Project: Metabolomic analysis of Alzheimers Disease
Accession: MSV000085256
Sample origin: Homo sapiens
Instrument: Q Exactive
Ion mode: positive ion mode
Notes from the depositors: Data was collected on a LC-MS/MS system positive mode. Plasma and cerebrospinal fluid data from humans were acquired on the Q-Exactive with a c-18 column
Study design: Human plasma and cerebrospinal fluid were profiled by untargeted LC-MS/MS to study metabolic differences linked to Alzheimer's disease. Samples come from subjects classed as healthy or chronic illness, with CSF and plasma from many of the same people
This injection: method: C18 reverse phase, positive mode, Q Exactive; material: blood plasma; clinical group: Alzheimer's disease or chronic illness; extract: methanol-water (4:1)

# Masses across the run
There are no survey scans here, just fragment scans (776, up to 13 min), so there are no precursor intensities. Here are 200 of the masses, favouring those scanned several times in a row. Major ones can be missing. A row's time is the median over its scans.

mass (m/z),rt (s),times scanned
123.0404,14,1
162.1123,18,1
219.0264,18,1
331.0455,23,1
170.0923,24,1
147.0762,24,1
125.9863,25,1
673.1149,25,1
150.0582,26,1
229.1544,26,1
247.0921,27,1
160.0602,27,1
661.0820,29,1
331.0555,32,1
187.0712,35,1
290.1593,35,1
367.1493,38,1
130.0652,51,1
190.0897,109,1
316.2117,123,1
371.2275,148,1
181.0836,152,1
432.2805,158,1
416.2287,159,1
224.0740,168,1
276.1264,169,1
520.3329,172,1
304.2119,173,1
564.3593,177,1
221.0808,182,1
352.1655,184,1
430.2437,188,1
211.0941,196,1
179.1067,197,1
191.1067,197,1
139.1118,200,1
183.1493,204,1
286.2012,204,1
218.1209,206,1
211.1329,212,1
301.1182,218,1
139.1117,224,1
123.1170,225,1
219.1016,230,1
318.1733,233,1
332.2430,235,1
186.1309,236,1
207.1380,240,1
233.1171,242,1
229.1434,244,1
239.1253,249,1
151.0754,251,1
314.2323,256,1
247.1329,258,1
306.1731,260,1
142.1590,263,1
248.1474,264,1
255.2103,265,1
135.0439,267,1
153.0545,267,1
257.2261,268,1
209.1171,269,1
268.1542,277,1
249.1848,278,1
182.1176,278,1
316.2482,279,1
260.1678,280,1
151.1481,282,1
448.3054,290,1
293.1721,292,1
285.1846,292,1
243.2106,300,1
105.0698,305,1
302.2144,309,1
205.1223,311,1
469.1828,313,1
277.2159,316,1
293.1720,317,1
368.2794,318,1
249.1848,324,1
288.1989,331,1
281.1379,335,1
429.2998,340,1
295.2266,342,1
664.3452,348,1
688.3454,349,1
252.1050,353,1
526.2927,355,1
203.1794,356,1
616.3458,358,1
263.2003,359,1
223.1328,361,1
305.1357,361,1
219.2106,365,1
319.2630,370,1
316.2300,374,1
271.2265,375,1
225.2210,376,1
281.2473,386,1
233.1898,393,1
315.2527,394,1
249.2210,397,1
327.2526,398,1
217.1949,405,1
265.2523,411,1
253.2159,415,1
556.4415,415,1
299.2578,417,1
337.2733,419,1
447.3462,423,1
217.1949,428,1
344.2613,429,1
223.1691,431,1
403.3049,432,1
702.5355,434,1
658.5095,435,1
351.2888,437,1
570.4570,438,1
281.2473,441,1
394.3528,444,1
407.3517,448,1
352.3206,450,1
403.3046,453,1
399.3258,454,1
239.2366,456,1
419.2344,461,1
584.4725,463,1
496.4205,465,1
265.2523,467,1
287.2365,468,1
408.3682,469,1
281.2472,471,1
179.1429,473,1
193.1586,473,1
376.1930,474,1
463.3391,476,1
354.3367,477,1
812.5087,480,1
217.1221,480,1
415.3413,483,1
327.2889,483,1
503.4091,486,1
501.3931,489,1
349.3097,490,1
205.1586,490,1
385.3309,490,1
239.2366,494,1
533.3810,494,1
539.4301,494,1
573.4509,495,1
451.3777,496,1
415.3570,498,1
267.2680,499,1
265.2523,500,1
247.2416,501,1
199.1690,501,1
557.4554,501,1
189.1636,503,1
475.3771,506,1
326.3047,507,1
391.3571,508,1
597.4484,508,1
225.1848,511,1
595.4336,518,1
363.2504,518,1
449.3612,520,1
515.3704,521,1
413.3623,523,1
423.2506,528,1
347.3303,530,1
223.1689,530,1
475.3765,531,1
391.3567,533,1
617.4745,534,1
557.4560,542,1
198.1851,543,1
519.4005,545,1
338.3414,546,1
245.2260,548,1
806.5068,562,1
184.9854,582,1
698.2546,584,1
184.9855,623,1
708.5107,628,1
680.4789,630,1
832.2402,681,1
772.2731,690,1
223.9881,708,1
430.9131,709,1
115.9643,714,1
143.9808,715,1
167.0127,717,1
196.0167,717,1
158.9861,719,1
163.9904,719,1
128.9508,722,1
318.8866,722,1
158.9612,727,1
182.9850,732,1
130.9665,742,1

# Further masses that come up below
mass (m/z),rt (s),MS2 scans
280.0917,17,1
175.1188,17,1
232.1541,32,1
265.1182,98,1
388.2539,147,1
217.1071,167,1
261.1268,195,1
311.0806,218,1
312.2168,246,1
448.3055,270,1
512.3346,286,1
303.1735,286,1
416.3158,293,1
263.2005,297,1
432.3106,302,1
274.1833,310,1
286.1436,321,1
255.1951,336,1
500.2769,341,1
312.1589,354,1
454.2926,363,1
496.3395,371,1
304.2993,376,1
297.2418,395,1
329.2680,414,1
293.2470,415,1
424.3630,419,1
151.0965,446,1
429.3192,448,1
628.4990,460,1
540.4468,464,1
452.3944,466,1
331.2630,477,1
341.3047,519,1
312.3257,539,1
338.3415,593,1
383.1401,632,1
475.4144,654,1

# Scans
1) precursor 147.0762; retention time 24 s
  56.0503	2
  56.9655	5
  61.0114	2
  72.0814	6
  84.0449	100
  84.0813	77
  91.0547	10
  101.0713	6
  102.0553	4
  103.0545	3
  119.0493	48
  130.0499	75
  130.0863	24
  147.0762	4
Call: [M+H]+ of C5H10N2O3, probably Glutamine, NC(=O)CCC(N)C(=O)O. (p = 0.81). Likely class: Carboxylic acids and derivatives.
Candidates for C5H10N2O3 [M+H]+, with the chance of each:
  Glutamine, NC(=O)CCC(N)C(=O)O: 81%
  something else: 19%
Assigned peaks:
  147.0762 C5H11N2O3+ precursor
  130.0499 C5H8NO3+
  102.0553 C4H8NO2+
  101.0713 C4H9N2O+
  84.0449 C4H6NO+
  72.0814 C4H10N+

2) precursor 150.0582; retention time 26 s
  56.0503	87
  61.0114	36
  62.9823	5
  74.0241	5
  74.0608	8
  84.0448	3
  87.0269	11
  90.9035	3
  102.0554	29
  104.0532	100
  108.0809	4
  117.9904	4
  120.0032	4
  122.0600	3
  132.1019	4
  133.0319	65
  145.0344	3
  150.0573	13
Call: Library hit: Methionine; C5H11NO2S; [M+H]+; CSCCC(N)C(=O)O. Belongs to Organic acids and derivatives > Carboxylic acids and derivatives.
Assigned peaks:
  150.0573 C5H12NO2S+ precursor
  133.0319 C5H9O2S+
  104.0532 C4H10NS+
  102.0554 C4H8NO2+
  87.0269 C4H7S+
  84.0448 C4H6NO+
  74.0608 C3H8NO+
  74.0241 C2H4NO2+
  61.0114 C2H5S+
  56.0503 C3H6N+

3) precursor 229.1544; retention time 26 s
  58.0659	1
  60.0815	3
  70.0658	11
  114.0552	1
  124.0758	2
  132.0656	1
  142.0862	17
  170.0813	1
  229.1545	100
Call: [M]+ of C11H21N2O3, probably Tmap, CC(C(=O)N1CCCC1C(=O)[O-])[N+](C)(C)C. (p = 0.71). Likely class: Carboxylic acids and derivatives.
Candidates for C11H20N2O3 [M]+, with the chance of each:
  Tmap, CC(C(=O)N1CCCC1C(=O)[O-])[N+](C)(C)C: 71%
  something else: 29%
Assigned peaks:
  229.1545 C11H21N2O3+ precursor
  170.0813 C8H12NO3+
  142.0862 C7H12NO2+
  124.0758 C7H10NO+
  114.0552 C5H8NO2+
  70.0658 C4H8N+ pyrrolinium (proline/pyrrolidine immonium)
  60.0815 C3H10N+ protonated trimethylamine
  58.0659 C3H8N+

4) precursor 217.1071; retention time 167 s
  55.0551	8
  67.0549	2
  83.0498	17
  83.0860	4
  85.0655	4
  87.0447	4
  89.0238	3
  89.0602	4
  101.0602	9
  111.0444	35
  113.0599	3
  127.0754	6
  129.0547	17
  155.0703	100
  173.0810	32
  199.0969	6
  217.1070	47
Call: Tentatively Lactone G (AA-DEG), O=C1CCCCC(=O)OCCOCCO1 (C10H16O5, [M+H]+). (p = 0.62).
Candidates for C10H16O5 [M+H]+, with the chance of each:
  Lactone G (AA-DEG), O=C1CCCCC(=O)OCCOCCO1: 62%
  something else: 38%
Assigned peaks:
  217.1070 C10H17O5+ precursor
  199.0969 C10H15O4+
  173.0810 C8H13O4+
  155.0703 C8H11O3+
  129.0547 C6H9O3+
  127.0754 C7H11O2+
  111.0444 C6H7O2+
  101.0602 C5H9O2+
  89.0602 C4H9O2+
  85.0655 C5H9O+
  83.0860 C6H11+
  83.0498 C5H7O+
  55.0551 C4H7+

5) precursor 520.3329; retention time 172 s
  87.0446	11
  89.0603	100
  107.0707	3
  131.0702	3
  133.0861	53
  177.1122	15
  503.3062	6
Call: C22H46O12, seen as [M+NH4]+. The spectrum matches undecaethylene glycol, OCCOCCOCCOCCOCCOCCOCCOCCOCCOCCOCCO (MSI level 2). (Organic oxygen compounds > Organooxygen compounds).
Assigned peaks:
  503.3062 C22H47O12+
  177.1122 C8H17O4+ (*CCOCCOCCOCCO)
  133.0861 C6H13O3+ (*CCOCCOCCO)
  131.0702 C6H11O3+
  89.0603 C4H9O2+ (*CCOCCO)
  87.0446 C4H7O2+

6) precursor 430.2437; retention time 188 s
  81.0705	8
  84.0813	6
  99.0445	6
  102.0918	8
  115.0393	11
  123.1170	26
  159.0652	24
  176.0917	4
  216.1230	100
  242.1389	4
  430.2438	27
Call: [M+H]+ of C21H35NO8, probably COC(=O)CCC(=O)OCCN1C(C)(C)CC(OC(=O)CCC(=O)OC)CC1(C)C. (p = 0.78). Likely class: Carboxylic acids and derivatives.
Candidates for C21H35NO8 [M+H]+, with the chance of each:
  COC(=O)CCC(=O)OCCN1C(C)(C)CC(OC(=O)CCC(=O)OC)CC1(C)C: 78%
  something else: 22%
Assigned peaks:
  430.2438 C21H36NO8+ precursor
  242.1389 C12H20NO4+
  216.1230 C10H18NO4+
  176.0917 C7H14NO4+
  159.0652 C7H11O4+ (*CCOC(=O)CCC(=O)OC)
  123.1170 C9H15+
  115.0393 C5H7O3+ (*C(=O)CCC(=O)OC)
  102.0918 C5H12NO+
  99.0445 C5H7O2+
  84.0813 C5H10N+ tetrahydropyridinium (piperidine type)
  81.0705 C6H9+

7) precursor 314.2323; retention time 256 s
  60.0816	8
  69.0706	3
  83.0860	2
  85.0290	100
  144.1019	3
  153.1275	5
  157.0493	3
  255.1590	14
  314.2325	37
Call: CAR 10:1, C17H32NO4, [M]+ (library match). Class: acylcarnitine.
Assigned peaks:
  314.2325 C17H32NO4+ precursor
  255.1590 C14H23O4+
  153.1275 C10H17O+
  85.0290 C4H5O2+
  60.0816 C3H10N+

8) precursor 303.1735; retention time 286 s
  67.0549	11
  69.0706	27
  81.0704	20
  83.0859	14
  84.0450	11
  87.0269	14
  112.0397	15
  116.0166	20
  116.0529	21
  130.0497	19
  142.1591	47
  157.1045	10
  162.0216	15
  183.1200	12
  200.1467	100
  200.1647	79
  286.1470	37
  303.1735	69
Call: [M+H]+ of C14H26N2O3S; probably 2-[(2-octyl-1,3-thiazolidine-4-carbonyl)amino]acetic acid, CCCCCCCCC1NC(C(=O)NCC(=O)O)CS1 or a near isomer. (p = 0.72). Likely class: Carboxylic acids and derivatives.
Assigned peaks:
  303.1735 C14H27N2O3S+ precursor
  286.1470 C14H24NO3S+
  200.1647 C11H22NO2+
  200.1467 C11H22NS+
  183.1200 C11H19S+
  157.1045 C9H17S+
  142.1591 C9H20N+
  130.0497 C5H8NO3+
  116.0529 C5H10NS+
  116.0166 C4H6NOS+
  112.0397 C5H6NO2+
  87.0269 C4H7S+
  84.0450 C4H6NO+
  83.0859 C6H11+
  81.0704 C6H9+
  69.0706 C5H9+
  67.0549 C5H7+

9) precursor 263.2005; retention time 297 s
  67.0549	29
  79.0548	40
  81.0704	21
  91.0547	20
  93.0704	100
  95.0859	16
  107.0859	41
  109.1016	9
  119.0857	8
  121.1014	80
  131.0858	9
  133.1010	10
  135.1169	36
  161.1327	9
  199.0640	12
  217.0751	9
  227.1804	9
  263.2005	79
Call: A weak lead: FA 17:3;O, C17H28O3, [M+H-H2O]+. (p = 0.57).
Assigned peaks:
  263.2005 C17H27O2+ precursor
  227.1804 C17H23+
  161.1327 C12H17+
  135.1169 C10H15+
  133.1010 C10H13+
  131.0858 C10H11+
  121.1014 C9H13+
  119.0857 C9H11+
  109.1016 C8H13+
  107.0859 C8H11+
  95.0859 C7H11+
  93.0704 C7H9+
  91.0547 C7H7+
  81.0704 C6H9+
  79.0548 C6H7+
  67.0549 C5H7+

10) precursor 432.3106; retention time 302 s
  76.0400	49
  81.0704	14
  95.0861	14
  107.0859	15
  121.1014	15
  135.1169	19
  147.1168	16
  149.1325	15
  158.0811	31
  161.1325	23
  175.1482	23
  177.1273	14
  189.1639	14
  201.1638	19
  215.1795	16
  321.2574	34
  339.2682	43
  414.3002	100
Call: Putatively Glycoursodeoxycholic acid (C26H43NO5, [M+H-H2O]+): CC(CCC(=O)NCC(=O)O)C1CCC2C3C(O)CC4CC(O)CCC4(C)C3CCC12C. Class: Steroids and steroid derivatives.
Assigned peaks:
  339.2682 C24H35O+
  215.1795 C16H23+
  201.1638 C15H21+
  189.1639 C14H21+
  177.1273 C12H17O+
  175.1482 C13H19+
  161.1325 C12H17+
  158.0811 C7H12NO3+ (*C(C)CCC(=O)NCC(=O)O)
  149.1325 C11H17+
  147.1168 C11H15+
  135.1169 C10H15+
  121.1014 C9H13+
  107.0859 C8H11+
  95.0861 C7H11+
  81.0704 C6H9+
  76.0400 C2H6NO2+

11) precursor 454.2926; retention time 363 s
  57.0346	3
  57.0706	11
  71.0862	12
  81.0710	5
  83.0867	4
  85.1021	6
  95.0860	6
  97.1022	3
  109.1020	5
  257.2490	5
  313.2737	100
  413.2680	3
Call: lysophosphatidylethanolamine; LPE 16:0; C21H44NO7P; [M+H]+. Branching and the place of the chain on the backbone are not determined.
Assigned peaks:
  313.2737 C19H37O3+
  257.2490 C16H33O2+
  109.1020 C8H13+
  95.0860 C7H11+
  85.1021 C6H13+
  83.0867 C6H11+
  81.0710 C6H9+
  71.0862 C5H11+
  57.0706 C4H9+

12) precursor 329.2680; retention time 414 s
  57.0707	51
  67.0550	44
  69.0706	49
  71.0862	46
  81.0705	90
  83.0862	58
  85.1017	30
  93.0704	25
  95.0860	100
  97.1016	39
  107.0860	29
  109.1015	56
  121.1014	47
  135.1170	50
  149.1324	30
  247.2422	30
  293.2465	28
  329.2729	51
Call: C19H36O4, [M+H]+: MG 16:1 or an isomer (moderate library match). Belongs to monoacylglycerol.
Assigned peaks:
  329.2729 C19H37O4+ precursor
  149.1324 C11H17+
  135.1170 C10H15+
  121.1014 C9H13+
  109.1015 C8H13+
  107.0860 C8H11+
  97.1016 C7H13+
  95.0860 C7H11+
  93.0704 C7H9+
  85.1017 C6H13+
  83.0862 C6H11+
  81.0705 C6H9+
  71.0862 C5H11+
  69.0706 C5H9+
  67.0550 C5H7+
  57.0707 C4H9+

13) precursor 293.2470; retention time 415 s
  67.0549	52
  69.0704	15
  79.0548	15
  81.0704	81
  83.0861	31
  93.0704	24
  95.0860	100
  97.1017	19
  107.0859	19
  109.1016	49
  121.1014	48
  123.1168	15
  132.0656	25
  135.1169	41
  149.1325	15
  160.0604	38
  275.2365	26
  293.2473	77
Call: Appears at about the same time as scan 12, and together they fit one molecule, C19H36O4, as [M+H]+ there and [M+H-2H2O]+ here. Without that clue: A weak lead: FA 18:3 methyl ester, C19H32O2, [M+H]+. (p = 0.56).
Assigned peaks:
  293.2473 C19H33O2+ precursor
  149.1325 C11H17+
  135.1169 C10H15+
  123.1168 C9H15+
  121.1014 C9H13+
  109.1016 C8H13+
  107.0859 C8H11+
  97.1017 C7H13+
  95.0860 C7H11+
  93.0704 C7H9+
  83.0861 C6H11+
  81.0704 C6H9+
  79.0548 C6H7+
  69.0704 C5H9+
  67.0549 C5H7+

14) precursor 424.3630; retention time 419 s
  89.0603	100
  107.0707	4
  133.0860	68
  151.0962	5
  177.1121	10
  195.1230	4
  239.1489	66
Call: [M+NH4]+ of C22H46O6; probably Laureth-5, CCCCCCCCCCCCOCCOCCOCCOCCOCCO or a near isomer. (p = 0.78). Likely class: Organooxygen compounds.
Candidates for C22H46O6 [M+NH4]+, with the chance of each:
  Laureth-5, CCCCCCCCCCCCOCCOCCOCCOCCOCCO: 49%
  CCCCCCCCCCC(C)OCCOCCOCCOCCOCCO: 17%
  CCCCCCCCCC(CC)OCCOCCOCCOCCOCCO: 9%
  CCCCCCCC(CCCC)OCCOCCOCCOCCOCCO: 4%
  something else: 21%
Assigned peaks:
  239.1489 C10H23O6+
  195.1230 C8H19O5+
  151.0962 C6H15O4+

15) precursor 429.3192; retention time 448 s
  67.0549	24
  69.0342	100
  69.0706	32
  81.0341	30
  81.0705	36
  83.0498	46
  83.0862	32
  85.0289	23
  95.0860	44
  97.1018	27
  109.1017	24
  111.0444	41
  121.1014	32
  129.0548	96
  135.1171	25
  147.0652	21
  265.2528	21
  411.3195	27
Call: Tentatively Sorbitan monooleate, CCCCCCCCC=CCCCCCCCC(=O)OCC(O)C1OCC(O)C1O or a related isomer (C24H44O6, [M+H]+). (p = 0.53). Likely class: Fatty Acyls.
Assigned peaks:
  265.2528 C18H33O+
  147.0652 C6H11O4+
  135.1171 C10H15+
  129.0548 C6H9O3+
  121.1014 C9H13+
  111.0444 C6H7O2+
  109.1017 C8H13+
  97.1018 C7H13+
  95.0860 C7H11+
  85.0289 C4H5O2+
  83.0862 C6H11+
  83.0498 C5H7O+
  81.0705 C6H9+
  81.0341 C5H5O+
  69.0706 C5H9+
  69.0342 C4H5O+
  67.0549 C5H7+

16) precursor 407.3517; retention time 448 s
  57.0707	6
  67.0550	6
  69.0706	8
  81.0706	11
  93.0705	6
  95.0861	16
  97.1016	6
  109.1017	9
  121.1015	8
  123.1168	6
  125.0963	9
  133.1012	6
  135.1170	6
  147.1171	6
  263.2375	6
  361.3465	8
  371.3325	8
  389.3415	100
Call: A weak lead: FA 26:3;O, C26H46O3, [M+H]+. (p = 0.52).
Assigned peaks:
  389.3415 C26H45O2+
  371.3325 C26H43O+
  361.3465 C25H45O+
  263.2375 C18H31O+
  147.1171 C11H15+
  135.1170 C10H15+
  133.1012 C10H13+
  125.0963 C8H13O+
  123.1168 C9H15+
  121.1015 C9H13+
  109.1017 C8H13+
  97.1016 C7H13+
  95.0861 C7H11+
  93.0705 C7H9+
  81.0706 C6H9+
  69.0706 C5H9+
  67.0550 C5H7+
  57.0707 C4H9+

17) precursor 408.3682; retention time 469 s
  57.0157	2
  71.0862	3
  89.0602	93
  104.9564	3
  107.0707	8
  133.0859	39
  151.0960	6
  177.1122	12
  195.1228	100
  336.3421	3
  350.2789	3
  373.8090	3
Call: Tentatively 2-[2-[2-(2-tetradecoxyethoxy)ethoxy]ethoxy]ethanol, CCCCCCCCCCCCCCOCCOCCOCCOCCO or a related isomer (C22H46O5, [M+NH4]+). (p = 0.64). Likely class: Organooxygen compounds.
Assigned peaks:
  195.1228 C8H19O5+
  151.0960 C6H15O4+
  107.0707 C4H11O3+

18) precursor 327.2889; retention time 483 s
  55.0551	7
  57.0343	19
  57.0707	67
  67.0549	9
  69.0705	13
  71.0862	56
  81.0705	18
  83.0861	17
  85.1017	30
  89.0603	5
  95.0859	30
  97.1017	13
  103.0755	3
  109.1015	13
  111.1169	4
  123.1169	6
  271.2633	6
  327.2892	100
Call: A weak lead: MG 17:0, C20H40O4, [M+H-H2O]+. (p = 0.67).
Assigned peaks:
  327.2892 C20H39O3+ precursor
  271.2633 C17H35O2+
  123.1169 C9H15+
  111.1169 C8H15+
  109.1015 C8H13+
  103.0755 C5H11O2+
  97.1017 C7H13+
  95.0859 C7H11+
  85.1017 C6H13+
  83.0861 C6H11+
  81.0705 C6H9+
  71.0862 C5H11+
  69.0705 C5H9+
  67.0549 C5H7+
  57.0707 C4H9+
  57.0343 C3H5O+
  55.0551 C4H7+

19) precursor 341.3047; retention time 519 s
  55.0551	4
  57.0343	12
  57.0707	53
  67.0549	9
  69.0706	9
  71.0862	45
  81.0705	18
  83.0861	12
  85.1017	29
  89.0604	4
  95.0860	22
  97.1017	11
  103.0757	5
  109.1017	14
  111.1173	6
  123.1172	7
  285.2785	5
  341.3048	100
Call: Probably MG 18:0, C21H42O4, as [M+H-H2O]+. (p = 0.81).
Assigned peaks:
  341.3048 C21H41O3+ precursor
  123.1172 C9H15+
  111.1173 C8H15+
  109.1017 C8H13+
  103.0757 C5H11O2+
  97.1017 C7H13+
  95.0860 C7H11+
  85.1017 C6H13+
  83.0861 C6H11+
  81.0705 C6H9+
  71.0862 C5H11+
  69.0706 C5H9+
  67.0549 C5H7+
  57.0707 C4H9+
  57.0343 C3H5O+
  55.0551 C4H7+

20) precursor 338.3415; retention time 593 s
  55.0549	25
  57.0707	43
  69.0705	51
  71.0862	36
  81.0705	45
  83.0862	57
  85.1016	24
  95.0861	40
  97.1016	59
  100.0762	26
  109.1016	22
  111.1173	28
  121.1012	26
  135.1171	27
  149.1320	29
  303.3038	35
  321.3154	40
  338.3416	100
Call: A weak lead: FA 22:1 amide, C22H43NO, [M+H]+. (p = 0.58).
Assigned peaks:
  338.3416 C22H44NO+ precursor
  321.3154 C22H41O+
  149.1320 C11H17+
  135.1171 C10H15+
  121.1012 C9H13+
  111.1173 C8H15+
  109.1016 C8H13+
  100.0762 C5H10NO+
  97.1016 C7H13+
  95.0861 C7H11+
  85.1016 C6H13+
  83.0862 C6H11+
  81.0705 C6H9+
  71.0862 C5H11+
  69.0705 C5H9+
  57.0707 C4H9+
  55.0549 C4H7+

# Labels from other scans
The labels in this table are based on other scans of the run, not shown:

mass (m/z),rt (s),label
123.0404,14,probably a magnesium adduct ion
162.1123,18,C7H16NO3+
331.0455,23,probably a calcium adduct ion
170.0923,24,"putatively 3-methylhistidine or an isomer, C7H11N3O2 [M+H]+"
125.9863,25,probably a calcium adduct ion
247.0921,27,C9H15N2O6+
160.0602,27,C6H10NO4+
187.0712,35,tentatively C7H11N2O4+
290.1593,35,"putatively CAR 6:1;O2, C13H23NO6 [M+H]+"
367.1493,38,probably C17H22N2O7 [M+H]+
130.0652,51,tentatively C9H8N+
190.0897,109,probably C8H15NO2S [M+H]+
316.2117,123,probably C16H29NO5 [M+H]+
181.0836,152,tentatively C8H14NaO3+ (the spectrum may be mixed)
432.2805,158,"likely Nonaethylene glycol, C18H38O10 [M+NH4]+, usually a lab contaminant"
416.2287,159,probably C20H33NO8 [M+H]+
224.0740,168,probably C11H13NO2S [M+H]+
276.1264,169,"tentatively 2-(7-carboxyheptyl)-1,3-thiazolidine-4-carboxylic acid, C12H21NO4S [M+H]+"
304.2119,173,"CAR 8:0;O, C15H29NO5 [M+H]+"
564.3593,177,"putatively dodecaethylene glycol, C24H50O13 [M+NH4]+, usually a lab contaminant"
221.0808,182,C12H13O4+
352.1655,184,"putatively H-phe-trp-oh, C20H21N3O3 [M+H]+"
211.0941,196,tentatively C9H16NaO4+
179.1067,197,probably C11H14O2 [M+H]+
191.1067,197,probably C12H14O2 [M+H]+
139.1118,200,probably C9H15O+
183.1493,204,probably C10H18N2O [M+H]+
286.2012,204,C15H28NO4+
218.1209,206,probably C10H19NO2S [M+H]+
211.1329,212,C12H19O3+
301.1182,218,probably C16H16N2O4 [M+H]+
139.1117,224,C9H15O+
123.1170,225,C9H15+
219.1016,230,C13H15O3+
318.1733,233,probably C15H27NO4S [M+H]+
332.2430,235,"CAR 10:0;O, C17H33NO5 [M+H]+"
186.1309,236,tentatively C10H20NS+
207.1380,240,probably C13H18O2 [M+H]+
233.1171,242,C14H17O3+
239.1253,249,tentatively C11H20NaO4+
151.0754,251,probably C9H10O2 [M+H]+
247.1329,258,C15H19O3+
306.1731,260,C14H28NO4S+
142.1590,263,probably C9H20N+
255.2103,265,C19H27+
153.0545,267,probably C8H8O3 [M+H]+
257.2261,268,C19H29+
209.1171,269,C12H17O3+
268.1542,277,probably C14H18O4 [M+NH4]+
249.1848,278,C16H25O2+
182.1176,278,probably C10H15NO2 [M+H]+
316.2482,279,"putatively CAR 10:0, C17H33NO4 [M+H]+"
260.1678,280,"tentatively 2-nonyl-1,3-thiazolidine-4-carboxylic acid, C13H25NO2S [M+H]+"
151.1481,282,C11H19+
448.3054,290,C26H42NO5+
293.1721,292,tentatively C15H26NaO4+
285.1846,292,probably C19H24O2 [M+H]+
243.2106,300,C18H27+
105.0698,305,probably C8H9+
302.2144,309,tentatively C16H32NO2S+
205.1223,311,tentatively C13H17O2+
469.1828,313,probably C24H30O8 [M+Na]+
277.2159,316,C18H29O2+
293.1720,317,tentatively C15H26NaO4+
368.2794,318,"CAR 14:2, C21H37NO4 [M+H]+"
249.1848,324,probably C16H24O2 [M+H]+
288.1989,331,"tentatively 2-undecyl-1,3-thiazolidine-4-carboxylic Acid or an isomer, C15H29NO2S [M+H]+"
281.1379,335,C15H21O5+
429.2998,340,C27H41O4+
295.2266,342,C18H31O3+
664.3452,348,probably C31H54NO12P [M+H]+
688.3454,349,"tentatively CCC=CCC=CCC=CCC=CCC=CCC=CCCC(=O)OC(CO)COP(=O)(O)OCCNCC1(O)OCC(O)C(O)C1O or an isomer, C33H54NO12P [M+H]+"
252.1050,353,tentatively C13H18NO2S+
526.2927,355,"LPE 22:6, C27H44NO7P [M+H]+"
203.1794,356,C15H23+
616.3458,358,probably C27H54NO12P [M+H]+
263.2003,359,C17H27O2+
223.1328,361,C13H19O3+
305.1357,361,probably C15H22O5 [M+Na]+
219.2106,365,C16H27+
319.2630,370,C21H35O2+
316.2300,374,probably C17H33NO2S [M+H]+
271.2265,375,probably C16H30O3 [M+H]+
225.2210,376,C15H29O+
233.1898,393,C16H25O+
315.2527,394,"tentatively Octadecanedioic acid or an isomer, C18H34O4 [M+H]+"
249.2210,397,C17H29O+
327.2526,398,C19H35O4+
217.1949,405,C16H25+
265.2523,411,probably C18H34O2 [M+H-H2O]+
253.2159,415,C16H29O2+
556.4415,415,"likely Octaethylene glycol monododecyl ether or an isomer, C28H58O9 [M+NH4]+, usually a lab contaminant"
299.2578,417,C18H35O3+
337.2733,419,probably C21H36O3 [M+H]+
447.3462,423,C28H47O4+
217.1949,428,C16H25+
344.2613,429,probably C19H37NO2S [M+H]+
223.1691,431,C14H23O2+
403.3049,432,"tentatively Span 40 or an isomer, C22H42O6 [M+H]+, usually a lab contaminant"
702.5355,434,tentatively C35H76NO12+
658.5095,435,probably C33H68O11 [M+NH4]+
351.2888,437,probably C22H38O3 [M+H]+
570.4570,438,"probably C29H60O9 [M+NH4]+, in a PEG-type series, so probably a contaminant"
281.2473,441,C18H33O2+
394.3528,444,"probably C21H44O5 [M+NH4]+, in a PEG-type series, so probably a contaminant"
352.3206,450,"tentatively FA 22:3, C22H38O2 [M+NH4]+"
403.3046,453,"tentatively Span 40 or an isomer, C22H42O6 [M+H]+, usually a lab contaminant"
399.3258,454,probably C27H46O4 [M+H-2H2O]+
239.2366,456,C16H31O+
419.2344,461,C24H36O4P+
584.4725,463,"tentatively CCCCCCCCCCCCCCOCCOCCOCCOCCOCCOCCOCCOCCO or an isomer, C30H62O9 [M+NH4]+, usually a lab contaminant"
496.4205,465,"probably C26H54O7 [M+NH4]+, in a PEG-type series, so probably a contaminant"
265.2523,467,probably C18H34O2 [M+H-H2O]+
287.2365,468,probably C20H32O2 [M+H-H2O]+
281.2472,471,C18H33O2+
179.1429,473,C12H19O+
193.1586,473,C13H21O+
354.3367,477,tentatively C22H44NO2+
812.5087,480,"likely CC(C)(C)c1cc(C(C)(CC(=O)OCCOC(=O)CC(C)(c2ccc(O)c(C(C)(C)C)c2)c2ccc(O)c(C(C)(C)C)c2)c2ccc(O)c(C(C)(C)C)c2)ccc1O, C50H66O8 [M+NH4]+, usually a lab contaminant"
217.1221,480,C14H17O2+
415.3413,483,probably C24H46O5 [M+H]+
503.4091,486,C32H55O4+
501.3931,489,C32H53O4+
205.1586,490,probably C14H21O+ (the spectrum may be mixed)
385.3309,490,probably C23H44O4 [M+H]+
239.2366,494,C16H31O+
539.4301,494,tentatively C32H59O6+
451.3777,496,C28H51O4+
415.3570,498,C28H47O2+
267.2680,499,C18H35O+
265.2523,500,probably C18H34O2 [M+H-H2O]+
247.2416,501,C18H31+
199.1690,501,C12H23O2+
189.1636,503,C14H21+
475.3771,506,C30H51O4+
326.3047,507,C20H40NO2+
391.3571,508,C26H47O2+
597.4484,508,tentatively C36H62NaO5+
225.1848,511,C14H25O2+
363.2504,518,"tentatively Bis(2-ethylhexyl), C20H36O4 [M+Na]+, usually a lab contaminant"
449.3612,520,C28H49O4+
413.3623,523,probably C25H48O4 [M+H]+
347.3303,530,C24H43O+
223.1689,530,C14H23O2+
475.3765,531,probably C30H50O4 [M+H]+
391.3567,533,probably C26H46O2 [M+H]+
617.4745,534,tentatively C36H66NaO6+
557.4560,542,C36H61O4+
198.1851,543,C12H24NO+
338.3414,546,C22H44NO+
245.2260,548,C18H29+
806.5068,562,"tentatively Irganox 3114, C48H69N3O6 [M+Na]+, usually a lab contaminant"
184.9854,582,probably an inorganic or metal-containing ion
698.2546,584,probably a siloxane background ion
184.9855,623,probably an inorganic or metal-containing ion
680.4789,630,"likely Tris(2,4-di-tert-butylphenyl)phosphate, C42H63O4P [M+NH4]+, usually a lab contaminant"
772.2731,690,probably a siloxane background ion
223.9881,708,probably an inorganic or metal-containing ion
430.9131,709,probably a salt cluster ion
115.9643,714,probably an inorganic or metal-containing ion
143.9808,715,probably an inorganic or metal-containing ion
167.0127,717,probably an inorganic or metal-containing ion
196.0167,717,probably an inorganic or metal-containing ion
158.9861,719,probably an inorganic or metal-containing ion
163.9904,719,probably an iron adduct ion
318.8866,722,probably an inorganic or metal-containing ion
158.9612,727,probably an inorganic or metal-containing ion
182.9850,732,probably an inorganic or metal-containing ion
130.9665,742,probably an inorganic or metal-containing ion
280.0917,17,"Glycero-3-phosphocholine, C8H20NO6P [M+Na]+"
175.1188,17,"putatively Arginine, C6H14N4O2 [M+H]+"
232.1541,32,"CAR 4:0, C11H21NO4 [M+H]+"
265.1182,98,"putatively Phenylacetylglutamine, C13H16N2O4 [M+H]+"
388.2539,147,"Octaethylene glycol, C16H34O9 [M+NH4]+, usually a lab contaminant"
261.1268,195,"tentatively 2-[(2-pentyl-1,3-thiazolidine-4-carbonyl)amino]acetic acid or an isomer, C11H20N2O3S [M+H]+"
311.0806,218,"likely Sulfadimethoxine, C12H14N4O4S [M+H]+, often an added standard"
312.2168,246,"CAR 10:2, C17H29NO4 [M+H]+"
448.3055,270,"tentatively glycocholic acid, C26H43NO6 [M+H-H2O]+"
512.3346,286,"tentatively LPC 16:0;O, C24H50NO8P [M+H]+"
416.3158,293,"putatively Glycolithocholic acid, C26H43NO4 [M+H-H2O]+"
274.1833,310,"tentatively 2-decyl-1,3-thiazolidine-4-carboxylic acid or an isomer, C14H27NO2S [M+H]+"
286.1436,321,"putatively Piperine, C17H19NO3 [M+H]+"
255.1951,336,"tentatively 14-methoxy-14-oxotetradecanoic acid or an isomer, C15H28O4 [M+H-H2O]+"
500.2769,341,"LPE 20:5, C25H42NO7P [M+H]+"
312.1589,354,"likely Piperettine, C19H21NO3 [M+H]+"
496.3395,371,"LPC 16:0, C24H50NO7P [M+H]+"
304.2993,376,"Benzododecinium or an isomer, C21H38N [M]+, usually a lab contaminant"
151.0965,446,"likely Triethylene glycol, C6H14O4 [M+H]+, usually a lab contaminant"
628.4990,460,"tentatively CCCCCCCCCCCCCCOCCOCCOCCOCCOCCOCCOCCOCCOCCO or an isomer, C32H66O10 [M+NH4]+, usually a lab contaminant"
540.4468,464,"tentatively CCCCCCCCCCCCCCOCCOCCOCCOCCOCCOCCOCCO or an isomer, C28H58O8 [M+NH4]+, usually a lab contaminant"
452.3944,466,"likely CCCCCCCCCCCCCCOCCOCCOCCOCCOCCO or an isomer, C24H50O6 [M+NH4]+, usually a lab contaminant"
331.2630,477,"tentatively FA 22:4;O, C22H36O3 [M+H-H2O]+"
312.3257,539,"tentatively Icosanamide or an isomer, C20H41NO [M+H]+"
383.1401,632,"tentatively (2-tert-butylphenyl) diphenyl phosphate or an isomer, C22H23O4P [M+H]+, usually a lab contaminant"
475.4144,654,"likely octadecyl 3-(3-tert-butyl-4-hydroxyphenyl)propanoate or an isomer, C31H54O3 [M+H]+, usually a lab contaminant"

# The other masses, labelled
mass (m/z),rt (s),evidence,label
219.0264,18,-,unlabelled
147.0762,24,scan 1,"likely Glutamine, C5H10N2O3 [M+H]+"
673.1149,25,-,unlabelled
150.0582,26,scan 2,"putatively Methionine, C5H11NO2S [M+H]+"
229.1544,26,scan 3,"likely Tmap, C11H21N2O3 [M]+"
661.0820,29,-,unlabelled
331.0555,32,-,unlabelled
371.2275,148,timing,"probably [M+H]+ of the molecule that gives 388.2539 (Octaethylene glycol), usually a lab contaminant"
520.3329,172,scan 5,"putatively undecaethylene glycol, C22H46O12 [M+NH4]+, usually a lab contaminant"
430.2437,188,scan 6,"likely COC(=O)CCC(=O)OCCN1C(C)(C)CC(OC(=O)CCC(=O)OC)CC1(C)C, C21H35NO8 [M+H]+, usually a lab contaminant"
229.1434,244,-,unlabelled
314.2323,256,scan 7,"putatively CAR 10:1, C17H32NO4 [M]+"
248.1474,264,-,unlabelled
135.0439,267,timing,probably [M+H-H2O]+ of the molecule that gives 153.0545 (C8H8O3)
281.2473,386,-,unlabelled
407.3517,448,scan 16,"tentatively FA 26:3;O, C26H46O3 [M+H]+"
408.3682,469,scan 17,"tentatively 2-[2-[2-(2-tetradecoxyethoxy)ethoxy]ethoxy]ethanol or an isomer, C22H46O5 [M+NH4]+, usually a lab contaminant"
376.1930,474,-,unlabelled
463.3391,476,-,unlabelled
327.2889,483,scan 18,"tentatively MG 17:0, C20H40O4 [M+H-H2O]+"
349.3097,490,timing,probably [M+H-2H2O]+ of the molecule that gives 385.3309 (C23H44O4)
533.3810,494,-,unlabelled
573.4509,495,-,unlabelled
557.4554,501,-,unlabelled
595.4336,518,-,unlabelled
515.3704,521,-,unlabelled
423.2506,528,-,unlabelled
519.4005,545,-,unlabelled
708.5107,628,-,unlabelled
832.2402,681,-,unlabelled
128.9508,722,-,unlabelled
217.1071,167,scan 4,"tentatively Lactone G (AA-DEG), C10H16O5 [M+H]+, usually a lab contaminant"
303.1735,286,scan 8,"likely 2-[(2-octyl-1,3-thiazolidine-4-carbonyl)amino]acetic acid or an isomer, C14H26N2O3S [M+H]+"
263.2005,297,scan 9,"tentatively FA 17:3;O, C17H28O3 [M+H-H2O]+"
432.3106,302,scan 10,"putatively Glycoursodeoxycholic acid, C26H43NO5 [M+H-H2O]+"
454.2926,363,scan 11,"LPE 16:0, C21H44NO7P [M+H]+"
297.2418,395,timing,probably [M+H-H2O]+ of the molecule that gives 315.2527 (tentatively Octadecanedioic acid or an isomer)
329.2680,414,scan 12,"tentatively MG 16:1 or an isomer, C19H36O4 [M+H]+"
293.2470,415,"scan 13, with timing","tentatively FA 18:3 methyl ester, C19H32O2 [M+H]+, though it may just be [M+H-2H2O]+ of the molecule that gives 329.2680 (tentatively MG 16:1 or an isomer)"
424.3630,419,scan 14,"likely Laureth-5 or an isomer, C22H46O6 [M+NH4]+, usually a lab contaminant"
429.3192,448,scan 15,"tentatively Sorbitan monooleate or an isomer, C24H44O6 [M+H]+, usually a lab contaminant"
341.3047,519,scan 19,"likely MG 18:0, C21H42O4 [M+H-H2O]+"
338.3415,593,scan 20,"tentatively FA 22:1 amide, C22H43NO [M+H]+, usually a lab contaminant"

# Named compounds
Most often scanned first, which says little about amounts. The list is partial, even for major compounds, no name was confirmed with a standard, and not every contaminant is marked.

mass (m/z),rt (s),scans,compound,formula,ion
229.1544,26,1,likely Tmap,C11H21N2O3,[M]+
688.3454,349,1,tentatively CCC=CCC=CCC=CCC=CCC=CCC=CCCC(=O)OC(CO)COP(=O)(O)OCCNCC1(O)OCC(O)C(O)C1O or an isomer,C33H54NO12P,[M+H]+
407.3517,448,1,tentatively FA 26:3;O,C26H46O3,[M+H]+
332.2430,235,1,CAR 10:0;O,C17H33NO5,[M+H]+
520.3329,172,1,"putatively undecaethylene glycol, usually a lab contaminant",C22H46O12,[M+NH4]+
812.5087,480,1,"likely CC(C)(C)c1cc(C(C)(CC(=O)OCCOC(=O)CC(C)(c2ccc(O)c(C(C)(C)C)c2)c2ccc(O)c(C(C)(C)C)c2)c2ccc(O)c(C(C)(C)C)c2)ccc1O, usually a lab contaminant",C50H66O8,[M+NH4]+
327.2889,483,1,tentatively MG 17:0,C20H40O4,[M+H-H2O]+
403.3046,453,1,"tentatively Span 40 or an isomer, usually a lab contaminant",C22H42O6,[M+H]+
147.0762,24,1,likely Glutamine,C5H10N2O3,[M+H]+
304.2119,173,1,CAR 8:0;O,C15H29NO5,[M+H]+
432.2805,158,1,"likely Nonaethylene glycol, usually a lab contaminant",C18H38O10,[M+NH4]+
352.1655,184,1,putatively H-phe-trp-oh,C20H21N3O3,[M+H]+
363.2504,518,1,"tentatively Bis(2-ethylhexyl), usually a lab contaminant",C20H36O4,[M+Na]+
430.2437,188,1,"likely COC(=O)CCC(=O)OCCN1C(C)(C)CC(OC(=O)CCC(=O)OC)CC1(C)C, usually a lab contaminant",C21H35NO8,[M+H]+
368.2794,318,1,CAR 14:2,C21H37NO4,[M+H]+
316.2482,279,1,putatively CAR 10:0,C17H33NO4,[M+H]+
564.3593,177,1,"putatively dodecaethylene glycol, usually a lab contaminant",C24H50O13,[M+NH4]+
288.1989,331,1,"tentatively 2-undecyl-1,3-thiazolidine-4-carboxylic Acid or an isomer",C15H29NO2S,[M+H]+
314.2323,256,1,putatively CAR 10:1,C17H32NO4,[M]+
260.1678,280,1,"tentatively 2-nonyl-1,3-thiazolidine-4-carboxylic acid",C13H25NO2S,[M+H]+
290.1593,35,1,putatively CAR 6:1;O2,C13H23NO6,[M+H]+
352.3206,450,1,tentatively FA 22:3,C22H38O2,[M+NH4]+
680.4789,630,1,"likely Tris(2,4-di-tert-butylphenyl)phosphate, usually a lab contaminant",C42H63O4P,[M+NH4]+
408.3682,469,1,"tentatively 2-[2-[2-(2-tetradecoxyethoxy)ethoxy]ethoxy]ethanol or an isomer, usually a lab contaminant",C22H46O5,[M+NH4]+
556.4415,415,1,"likely Octaethylene glycol monododecyl ether or an isomer, usually a lab contaminant",C28H58O9,[M+NH4]+
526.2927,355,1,LPE 22:6,C27H44NO7P,[M+H]+
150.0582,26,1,putatively Methionine,C5H11NO2S,[M+H]+
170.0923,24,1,putatively 3-methylhistidine or an isomer,C7H11N3O2,[M+H]+
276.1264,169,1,"tentatively 2-(7-carboxyheptyl)-1,3-thiazolidine-4-carboxylic acid",C12H21NO4S,[M+H]+
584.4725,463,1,"tentatively CCCCCCCCCCCCCCOCCOCCOCCOCCOCCOCCOCCOCCO or an isomer, usually a lab contaminant",C30H62O9,[M+NH4]+
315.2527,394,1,tentatively Octadecanedioic acid or an isomer,C18H34O4,[M+H]+
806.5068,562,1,"tentatively Irganox 3114, usually a lab contaminant",C48H69N3O6,[M+Na]+
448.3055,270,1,tentatively glycocholic acid,C26H43NO6,[M+H-H2O]+
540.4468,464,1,"tentatively CCCCCCCCCCCCCCOCCOCCOCCOCCOCCOCCOCCO or an isomer, usually a lab contaminant",C28H58O8,[M+NH4]+
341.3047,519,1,likely MG 18:0,C21H42O4,[M+H-H2O]+
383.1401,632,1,"tentatively (2-tert-butylphenyl) diphenyl phosphate or an isomer, usually a lab contaminant",C22H23O4P,[M+H]+
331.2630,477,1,tentatively FA 22:4;O,C22H36O3,[M+H-H2O]+
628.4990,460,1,"tentatively CCCCCCCCCCCCCCOCCOCCOCCOCCOCCOCCOCCOCCOCCO or an isomer, usually a lab contaminant",C32H66O10,[M+NH4]+
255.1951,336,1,tentatively 14-methoxy-14-oxotetradecanoic acid or an isomer,C15H28O4,[M+H-H2O]+
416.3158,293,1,putatively Glycolithocholic acid,C26H43NO4,[M+H-H2O]+
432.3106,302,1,putatively Glycoursodeoxycholic acid,C26H43NO5,[M+H-H2O]+
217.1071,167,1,"tentatively Lactone G (AA-DEG), usually a lab contaminant",C10H16O5,[M+H]+
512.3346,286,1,tentatively LPC 16:0;O,C24H50NO8P,[M+H]+
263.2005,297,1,tentatively FA 17:3;O,C17H28O3,[M+H-H2O]+
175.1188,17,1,putatively Arginine,C6H14N4O2,[M+H]+
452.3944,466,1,"likely CCCCCCCCCCCCCCOCCOCCOCCOCCOCCO or an isomer, usually a lab contaminant",C24H50O6,[M+NH4]+
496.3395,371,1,LPC 16:0,C24H50NO7P,[M+H]+
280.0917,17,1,Glycero-3-phosphocholine,C8H20NO6P,[M+Na]+
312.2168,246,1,CAR 10:2,C17H29NO4,[M+H]+
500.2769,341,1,LPE 20:5,C25H42NO7P,[M+H]+
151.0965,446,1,"likely Triethylene glycol, usually a lab contaminant",C6H14O4,[M+H]+
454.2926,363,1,LPE 16:0,C21H44NO7P,[M+H]+
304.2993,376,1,"Benzododecinium or an isomer, usually a lab contaminant",C21H38N,[M]+
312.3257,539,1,tentatively Icosanamide or an isomer,C20H41NO,[M+H]+
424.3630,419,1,"likely Laureth-5 or an isomer, usually a lab contaminant",C22H46O6,[M+NH4]+
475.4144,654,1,"likely octadecyl 3-(3-tert-butyl-4-hydroxyphenyl)propanoate or an isomer, usually a lab contaminant",C31H54O3,[M+H]+
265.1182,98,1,putatively Phenylacetylglutamine,C13H16N2O4,[M+H]+
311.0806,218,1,"likely Sulfadimethoxine, often an added standard",C12H14N4O4S,[M+H]+
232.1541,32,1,CAR 4:0,C11H21NO4,[M+H]+
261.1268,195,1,"tentatively 2-[(2-pentyl-1,3-thiazolidine-4-carbonyl)amino]acetic acid or an isomer",C11H20N2O3S,[M+H]+
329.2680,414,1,tentatively MG 16:1 or an isomer,C19H36O4,[M+H]+
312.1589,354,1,likely Piperettine,C19H21NO3,[M+H]+
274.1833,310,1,"tentatively 2-decyl-1,3-thiazolidine-4-carboxylic acid or an isomer",C14H27NO2S,[M+H]+
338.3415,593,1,"tentatively FA 22:1 amide, usually a lab contaminant",C22H43NO,[M+H]+
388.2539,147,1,"Octaethylene glycol, usually a lab contaminant",C16H34O9,[M+NH4]+
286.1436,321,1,putatively Piperine,C17H19NO3,[M+H]+
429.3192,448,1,"tentatively Sorbitan monooleate or an isomer, usually a lab contaminant",C24H44O6,[M+H]+
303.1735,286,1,"likely 2-[(2-octyl-1,3-thiazolidine-4-carbonyl)amino]acetic acid or an isomer",C14H26N2O3S,[M+H]+